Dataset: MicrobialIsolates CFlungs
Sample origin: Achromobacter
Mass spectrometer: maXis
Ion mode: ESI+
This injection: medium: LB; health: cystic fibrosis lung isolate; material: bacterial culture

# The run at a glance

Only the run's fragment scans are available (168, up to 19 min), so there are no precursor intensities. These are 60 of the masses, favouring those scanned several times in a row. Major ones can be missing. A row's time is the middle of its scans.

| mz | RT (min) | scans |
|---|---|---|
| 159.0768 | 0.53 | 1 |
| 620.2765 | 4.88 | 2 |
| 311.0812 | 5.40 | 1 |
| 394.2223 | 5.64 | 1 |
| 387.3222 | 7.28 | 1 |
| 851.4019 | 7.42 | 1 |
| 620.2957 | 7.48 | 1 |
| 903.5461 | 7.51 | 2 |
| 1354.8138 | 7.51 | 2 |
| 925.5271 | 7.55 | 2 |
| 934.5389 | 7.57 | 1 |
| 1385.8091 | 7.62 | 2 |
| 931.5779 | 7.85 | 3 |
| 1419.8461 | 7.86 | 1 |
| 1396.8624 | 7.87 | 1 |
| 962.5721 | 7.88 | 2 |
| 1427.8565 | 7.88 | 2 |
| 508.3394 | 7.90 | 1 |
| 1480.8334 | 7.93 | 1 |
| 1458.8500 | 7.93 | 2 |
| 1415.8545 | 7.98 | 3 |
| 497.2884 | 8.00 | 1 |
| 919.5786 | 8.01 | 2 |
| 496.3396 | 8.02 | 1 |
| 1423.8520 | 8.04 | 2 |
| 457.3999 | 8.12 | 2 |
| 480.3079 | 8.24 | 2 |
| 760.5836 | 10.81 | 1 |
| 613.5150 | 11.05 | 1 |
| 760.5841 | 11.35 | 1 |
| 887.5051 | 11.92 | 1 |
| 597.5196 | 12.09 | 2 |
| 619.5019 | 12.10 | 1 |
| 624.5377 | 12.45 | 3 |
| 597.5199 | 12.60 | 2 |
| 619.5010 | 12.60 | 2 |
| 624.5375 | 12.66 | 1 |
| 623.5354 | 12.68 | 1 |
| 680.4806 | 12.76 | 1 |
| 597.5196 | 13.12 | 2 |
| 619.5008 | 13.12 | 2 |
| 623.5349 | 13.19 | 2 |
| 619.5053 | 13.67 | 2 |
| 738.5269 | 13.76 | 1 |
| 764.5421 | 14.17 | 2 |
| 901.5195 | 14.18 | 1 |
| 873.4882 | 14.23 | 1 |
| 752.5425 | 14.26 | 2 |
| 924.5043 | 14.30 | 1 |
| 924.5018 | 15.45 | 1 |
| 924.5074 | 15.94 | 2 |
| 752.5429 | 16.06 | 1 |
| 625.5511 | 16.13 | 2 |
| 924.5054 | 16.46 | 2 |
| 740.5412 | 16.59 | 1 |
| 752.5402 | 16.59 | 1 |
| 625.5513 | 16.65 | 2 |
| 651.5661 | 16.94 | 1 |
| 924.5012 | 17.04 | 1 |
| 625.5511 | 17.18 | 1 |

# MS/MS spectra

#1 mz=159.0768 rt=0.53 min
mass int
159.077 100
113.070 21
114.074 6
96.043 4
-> Ion C6H11N2O3+, likely [M+H]+ of C6H10N2O3; structure open.
Annotated peaks: 96.043 C5H6NO+ (CH5NO2 lost); 113.070 C5H9N2O+ (CH2O2 lost); 159.077 C6H11N2O3+ (precursor)
Structure candidates for C6H10N2O3 [M+H]+, most likely first: 15% 5-hydroxyectoine, CC1=NC(C(=O)O)C(O)CN1; 85% other

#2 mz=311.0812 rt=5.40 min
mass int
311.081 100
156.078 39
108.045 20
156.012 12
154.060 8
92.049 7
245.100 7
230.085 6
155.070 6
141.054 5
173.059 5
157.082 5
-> [M+H]+ of C12H14N4O4S, probably Sulfadimethoxine, COc1cc(NS(=O)(=O)c2ccc(N)cc2)nc(OC)n1.
Annotated peaks: 92.049 C6H6N+ (piece *c1ccc(N)cc1); 108.045 C6H6NO+; 141.054 C7H9O3+; 154.060 C6H8N3O2+ (piece *Nc1cc(OC)nc(OC)n1); 155.070 C8H11O3+; 156.012 C6H6NO2S+ (piece *S(=O)(=O)c1ccc(N)cc1); 156.078 C6H10N3O2+ (piece *Nc1cc(OC)nc(OC)n1); 311.081 C12H15N4O4S+ (precursor)
Structure candidates for C12H14N4O4S [M+H]+, most likely first: 77% Sulfadimethoxine, COc1cc(NS(=O)(=O)c2ccc(N)cc2)nc(OC)n1; 9% sulphamoprine, COc1cc(OC)nc(NS(=O)(=O)c2ccc(N)cc2)n1; 5% Sulfadoxine, COc1ncnc(NS(=O)(=O)c2ccc(N)cc2)c1OC; 9% other

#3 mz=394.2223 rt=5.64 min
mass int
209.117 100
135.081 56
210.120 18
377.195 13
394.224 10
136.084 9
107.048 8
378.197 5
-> Neutral formula C21H28O6 ([M+NH4]+); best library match Bisphenol A bis(2,3-dihydroxypropyl) ether, SMILES CC(C)(c1ccc(OCC(O)CO)cc1)c1ccc(OCC(O)CO)cc1.
Annotated peaks: 107.048 C7H7O+; 135.081 C9H11O+; 209.117 C12H17O3+ (piece *C(C)(C)c1ccc(OCC(O)CO)cc1); 377.195 C21H29O6+ (NH3 lost); 394.224 C21H32NO6+ (precursor)

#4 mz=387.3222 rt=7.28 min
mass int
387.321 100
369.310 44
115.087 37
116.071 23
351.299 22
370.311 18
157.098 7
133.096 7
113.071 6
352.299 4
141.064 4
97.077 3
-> [M+H]+ of C21H42N2O4; a weak lead is 3-hydroxyhexadecanoyl ornithine, CCCCCCCCCCCCCC(O)CC(=O)NC(CCCN)C(=O)O or something close to it.
Annotated peaks: 97.077 C5H9N2+; 113.071 C5H9N2O+; 115.087 C5H11N2O+; 116.071 C5H10NO2+; 133.096 C5H13N2O2+; 141.064 C6H9N2O2+; 157.098 C7H13N2O2+; 351.299 C21H39N2O2+ (2 H2O lost); 369.310 C21H41N2O3+ (H2O lost); 387.321 C21H43N2O4+ (precursor)

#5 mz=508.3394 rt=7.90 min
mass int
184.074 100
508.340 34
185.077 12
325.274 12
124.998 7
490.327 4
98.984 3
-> Lipid LPC 17:1 (C25H50NO7P, [M+H]+); chains and positions are not fixed.
Annotated peaks: 124.998 C2H6O4P+; 325.274 C20H37O3+; 508.340 C25H51NO7P+ (precursor)

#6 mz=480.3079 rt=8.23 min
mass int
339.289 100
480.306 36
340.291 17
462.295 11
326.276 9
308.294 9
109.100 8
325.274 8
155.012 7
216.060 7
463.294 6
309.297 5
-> [M+H]+ of LPE 18:1, C23H46NO7P (rule-based lipid annotation).
Annotated peaks: 109.100 C8H13+; 308.294 C20H38NO+; 325.274 C20H37O3+; 339.289 C21H39O3+; 462.295 C23H45NO6P+ (H2O lost); 480.306 C23H47NO7P+ (precursor)

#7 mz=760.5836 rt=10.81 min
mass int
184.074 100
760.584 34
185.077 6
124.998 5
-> Ion C42H83NO8P+, likely [M+H]+ of C42H82NO8P; structure open.
Annotated peaks: 124.998 C2H6O4P+; 760.584 C42H83NO8P+ (precursor)

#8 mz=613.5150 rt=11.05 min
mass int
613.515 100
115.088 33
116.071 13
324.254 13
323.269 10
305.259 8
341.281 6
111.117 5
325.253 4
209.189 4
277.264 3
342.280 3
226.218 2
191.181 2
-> Ion C35H69N2O6+, likely [M+H]+ of C35H68N2O6; structure open.
Annotated peaks: 111.117 C8H15+; 115.088 C5H11N2O+; 116.071 C5H10NO2+; 209.189 C14H25O+; 226.218 C14H28NO+; 277.264 C18H33N2+; 305.259 C19H33N2O+; 323.269 C19H35N2O2+; 324.254 C19H34NO3+; 325.253 C23H33O+; 341.281 C19H37N2O3+; 613.515 C35H69N2O6+ (precursor)
Structure candidates for C35H68N2O6 [M+H]+, most likely first: 20% CCCCCCCCCCCCCC(O)CC(=O)OC(CCCCCCCCCCC)CC(=O)NC(CCCN)C(=O)O (in silico); 80% other

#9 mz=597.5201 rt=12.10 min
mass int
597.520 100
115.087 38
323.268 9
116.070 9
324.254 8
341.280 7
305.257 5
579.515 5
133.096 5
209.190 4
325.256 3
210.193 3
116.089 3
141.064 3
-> Ion C35H69N2O5+, likely [M+H]+ of C35H68N2O5; structure open.
Annotated peaks: 115.087 C5H11N2O+; 116.070 C5H10NO2+; 133.096 C5H13N2O2+; 141.064 C6H9N2O2+; 209.190 C14H25O+; 305.257 C19H33N2O+; 323.268 C19H35N2O2+; 324.254 C19H34NO3+; 341.280 C19H37N2O3+; 597.520 C35H69N2O5+ (precursor)
Structure candidates for C35H68N2O5 [M+H]+, most likely first: 19% CCCCCCCCCCCCCCCC(=O)OC(CCCCCCCCCCC)CC(=O)NC(CCCN)C(=O)O (in silico); 4% CCCCCCCCCCCCCCCC(=O)OC(CCCCCC)CCCCCCC(=O)NC(CCCN)C(=O)O; 3% CCCCCCCCCCCCCCCC(=O)NCCCC(NC(=O)CC(O)CCCCCCCCCCC)C(=O)O (in silico); 74% other

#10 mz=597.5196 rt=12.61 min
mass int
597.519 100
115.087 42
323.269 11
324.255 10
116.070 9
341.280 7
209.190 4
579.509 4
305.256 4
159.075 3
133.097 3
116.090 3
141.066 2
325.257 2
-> Ion C35H69N2O5+, likely [M+H]+ of C35H68N2O5; structure open.
Annotated peaks: 115.087 C5H11N2O+; 116.070 C5H10NO2+; 133.097 C5H13N2O2+; 141.066 C6H9N2O2+; 159.075 C6H11N2O3+; 209.190 C14H25O+; 323.269 C19H35N2O2+; 324.255 C19H34NO3+; 341.280 C19H37N2O3+; 579.509 C35H67N2O4+ (H2O lost); 597.519 C35H69N2O5+ (precursor)
Structure candidates for C35H68N2O5 [M+H]+, most likely first: 19% CCCCCCCCCCCCCCCC(=O)OC(CCCCCCCCCCC)CC(=O)NC(CCCN)C(=O)O (in silico); 4% CCCCCCCCCCCCCCCC(=O)OC(CCCCCC)CCCCCCC(=O)NC(CCCN)C(=O)O; 3% CCCCCCCCCCCCCCCC(=O)NCCCC(NC(=O)CC(O)CCCCCCCCCCC)C(=O)O (in silico); 74% other

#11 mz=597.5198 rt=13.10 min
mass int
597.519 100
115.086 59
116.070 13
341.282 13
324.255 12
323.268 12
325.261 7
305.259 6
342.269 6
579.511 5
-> Ion C35H69N2O5+, likely [M+H]+ of C35H68N2O5; structure open.
Annotated peaks: 115.086 C5H11N2O+; 116.070 C5H10NO2+; 305.259 C19H33N2O+; 323.268 C19H35N2O2+; 324.255 C19H34NO3+; 341.282 C19H37N2O3+; 579.511 C35H67N2O4+ (H2O lost); 597.519 C35H69N2O5+ (precursor)
Structure candidates for C35H68N2O5 [M+H]+, most likely first: 19% CCCCCCCCCCCCCCCC(=O)OC(CCCCCCCCCCC)CC(=O)NC(CCCN)C(=O)O (in silico); 4% CCCCCCCCCCCCCCCC(=O)OC(CCCCCC)CCCCCCC(=O)NC(CCCN)C(=O)O; 3% CCCCCCCCCCCCCCCC(=O)NCCCC(NC(=O)CC(O)CCCCCCCCCCC)C(=O)O (in silico); 74% other

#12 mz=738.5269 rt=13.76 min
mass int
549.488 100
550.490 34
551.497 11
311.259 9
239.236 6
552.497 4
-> [M+NH4]+ of PG 32:1, C38H73O10P (rule-based lipid annotation).
Annotated peaks: 239.236 C16H31O+; 311.259 C19H35O3+; 549.488 C35H65O4+

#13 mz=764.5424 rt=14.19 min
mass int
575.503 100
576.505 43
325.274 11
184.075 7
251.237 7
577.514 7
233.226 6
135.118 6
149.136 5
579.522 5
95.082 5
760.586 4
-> Fragments are those of a phosphatidylglycerol (or its isomer BMP). Mass fits PG 34:2, C40H75O10P, as [M+NH4]+.
Annotated peaks: 135.118 C10H15+; 233.226 C17H29+; 251.237 C17H31O+; 325.274 C20H37O3+; 575.503 C37H67O4+

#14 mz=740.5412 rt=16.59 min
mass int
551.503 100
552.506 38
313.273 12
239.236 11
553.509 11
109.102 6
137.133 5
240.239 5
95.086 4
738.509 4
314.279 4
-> Fragments are those of a phosphatidylglycerol (or its isomer BMP). Mass fits PG 32:0, C38H75O10P, as [M+NH4]+.
Annotated peaks: 95.086 C7H11+; 109.102 C8H13+; 137.133 C10H17+; 239.236 C16H31O+; 313.273 C19H37O3+; 551.503 C35H67O4+

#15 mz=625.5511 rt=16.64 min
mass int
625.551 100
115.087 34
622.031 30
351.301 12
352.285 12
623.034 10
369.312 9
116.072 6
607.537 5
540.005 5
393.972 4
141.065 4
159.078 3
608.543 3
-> [M+H]+ of C37H72N2O5; a weak lead is CCCCCCCCCCCCCCCC(=O)OC(CCCCCCCCCCCCC)CC(=O)NC(CCCN)C(=O)O or something close to it.
Annotated peaks: 115.087 C5H11N2O+; 116.072 C5H10NO2+; 141.065 C6H9N2O2+; 351.301 C21H39N2O2+; 352.285 C21H38NO3+; 369.312 C21H41N2O3+; 607.537 C37H71N2O4+ (H2O lost); 625.551 C37H73N2O5+ (precursor)
Structure candidates for C37H72N2O5 [M+H]+, most likely first: 38% CCCCCCCCCCCCCCCC(=O)OC(CCCCCCCCCCCCC)CC(=O)NC(CCCN)C(=O)O; 11% CCCCCCCCCCCCCCCC(=O)OC(CCCCCCCC)CCCCCCC(=O)NC(CCCN)C(=O)O; 51% other

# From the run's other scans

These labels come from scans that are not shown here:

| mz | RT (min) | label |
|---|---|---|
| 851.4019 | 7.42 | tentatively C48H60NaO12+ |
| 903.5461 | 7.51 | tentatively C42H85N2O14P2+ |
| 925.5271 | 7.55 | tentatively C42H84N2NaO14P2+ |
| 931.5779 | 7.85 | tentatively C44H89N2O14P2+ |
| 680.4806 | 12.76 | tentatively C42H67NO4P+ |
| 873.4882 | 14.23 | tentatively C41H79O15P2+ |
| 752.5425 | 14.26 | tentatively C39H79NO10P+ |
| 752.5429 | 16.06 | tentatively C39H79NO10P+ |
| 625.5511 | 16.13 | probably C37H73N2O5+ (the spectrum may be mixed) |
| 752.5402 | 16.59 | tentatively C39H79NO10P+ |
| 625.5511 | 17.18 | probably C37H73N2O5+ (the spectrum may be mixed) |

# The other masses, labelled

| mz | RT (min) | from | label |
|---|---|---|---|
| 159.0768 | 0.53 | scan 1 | probably C6H10N2O3 [M+H]+ |
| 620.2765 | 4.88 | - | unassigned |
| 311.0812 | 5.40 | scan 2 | likely Sulfadimethoxine, C12H14N4O4S [M+H]+, often an added standard |
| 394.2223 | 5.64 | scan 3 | putatively Bisphenol A bis(2,3-dihydroxypropyl) ether, C21H28O6 [M+NH4]+, usually a lab contaminant |
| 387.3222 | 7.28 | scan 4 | tentatively 3-hydroxyhexadecanoyl ornithine or an isomer, C21H42N2O4 [M+H]+ |
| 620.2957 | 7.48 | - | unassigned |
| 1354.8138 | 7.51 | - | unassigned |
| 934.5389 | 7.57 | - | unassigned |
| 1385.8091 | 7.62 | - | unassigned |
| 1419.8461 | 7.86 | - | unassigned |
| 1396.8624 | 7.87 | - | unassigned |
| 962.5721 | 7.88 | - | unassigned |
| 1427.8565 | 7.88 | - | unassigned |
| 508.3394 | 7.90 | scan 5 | LPC 17:1, C25H50NO7P [M+H]+ |
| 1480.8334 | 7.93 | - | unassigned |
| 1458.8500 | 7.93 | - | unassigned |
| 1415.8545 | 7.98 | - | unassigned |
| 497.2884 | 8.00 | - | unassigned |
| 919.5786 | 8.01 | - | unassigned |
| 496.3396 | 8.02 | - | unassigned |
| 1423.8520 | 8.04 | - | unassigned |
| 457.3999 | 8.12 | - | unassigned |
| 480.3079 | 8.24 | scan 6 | LPE 18:1, C23H46NO7P [M+H]+ |
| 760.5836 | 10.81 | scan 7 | probably C42H82NO8P [M+H]+ |
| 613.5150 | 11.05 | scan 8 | probably C35H68N2O6 [M+H]+ |
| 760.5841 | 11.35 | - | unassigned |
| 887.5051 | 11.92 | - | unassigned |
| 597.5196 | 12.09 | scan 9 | probably C35H68N2O5 [M+H]+ |
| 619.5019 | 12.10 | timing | probably [M+Na]+ of the molecule that gives 597.5196 (C35H68N2O5) |
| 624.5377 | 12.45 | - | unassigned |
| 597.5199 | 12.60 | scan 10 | probably C35H68N2O5 [M+H]+ |
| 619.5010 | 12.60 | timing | probably [M+Na]+ of the molecule that gives 597.5199 (C35H68N2O5) |
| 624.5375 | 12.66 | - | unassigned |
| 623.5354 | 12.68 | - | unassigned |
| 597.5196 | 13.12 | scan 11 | probably C35H68N2O5 [M+H]+ |
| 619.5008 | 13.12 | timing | probably [M+Na]+ of the molecule that gives 597.5196 (C35H68N2O5) |
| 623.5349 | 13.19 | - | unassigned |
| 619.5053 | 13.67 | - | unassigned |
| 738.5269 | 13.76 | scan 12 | PG 32:1 or its isomer BMP, C38H73O10P [M+NH4]+ |
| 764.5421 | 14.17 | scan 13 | PG 34:2 or its isomer BMP, C40H75O10P [M+NH4]+ |
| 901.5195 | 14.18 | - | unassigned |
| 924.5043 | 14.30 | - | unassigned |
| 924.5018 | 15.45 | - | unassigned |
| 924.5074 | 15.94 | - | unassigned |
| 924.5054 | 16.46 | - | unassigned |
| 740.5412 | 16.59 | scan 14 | PG 32:0 or its isomer BMP, C38H75O10P [M+NH4]+ |
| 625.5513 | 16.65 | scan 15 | tentatively CCCCCCCCCCCCCCCC(=O)OC(CCCCCCCCCCCCC)CC(=O)NC(CCCN)C(=O)O or an isomer, C37H72N2O5 [M+H]+ |
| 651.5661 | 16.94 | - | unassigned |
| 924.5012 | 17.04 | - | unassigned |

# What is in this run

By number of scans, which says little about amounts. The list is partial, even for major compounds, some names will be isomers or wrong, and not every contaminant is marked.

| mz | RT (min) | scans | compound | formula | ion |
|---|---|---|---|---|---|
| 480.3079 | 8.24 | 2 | LPE 18:1 | C23H46NO7P | [M+H]+ |
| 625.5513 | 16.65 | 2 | tentatively CCCCCCCCCCCCCCCC(=O)OC(CCCCCCCCCCCCC)CC(=O)NC(CCCN)C(=O)O or an isomer | C37H72N2O5 | [M+H]+ |
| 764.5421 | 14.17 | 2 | PG 34:2 or its isomer BMP | C40H75O10P | [M+NH4]+ |
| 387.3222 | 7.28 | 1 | tentatively 3-hydroxyhexadecanoyl ornithine or an isomer | C21H42N2O4 | [M+H]+ |
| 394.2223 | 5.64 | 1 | putatively Bisphenol A bis(2,3-dihydroxypropyl) ether, usually a lab contaminant | C21H28O6 | [M+NH4]+ |
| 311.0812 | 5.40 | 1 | likely Sulfadimethoxine, often an added standard | C12H14N4O4S | [M+H]+ |
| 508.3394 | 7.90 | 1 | LPC 17:1 | C25H50NO7P | [M+H]+ |
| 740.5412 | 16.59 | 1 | PG 32:0 or its isomer BMP | C38H75O10P | [M+NH4]+ |
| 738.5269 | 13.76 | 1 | PG 32:1 or its isomer BMP | C38H73O10P | [M+NH4]+ |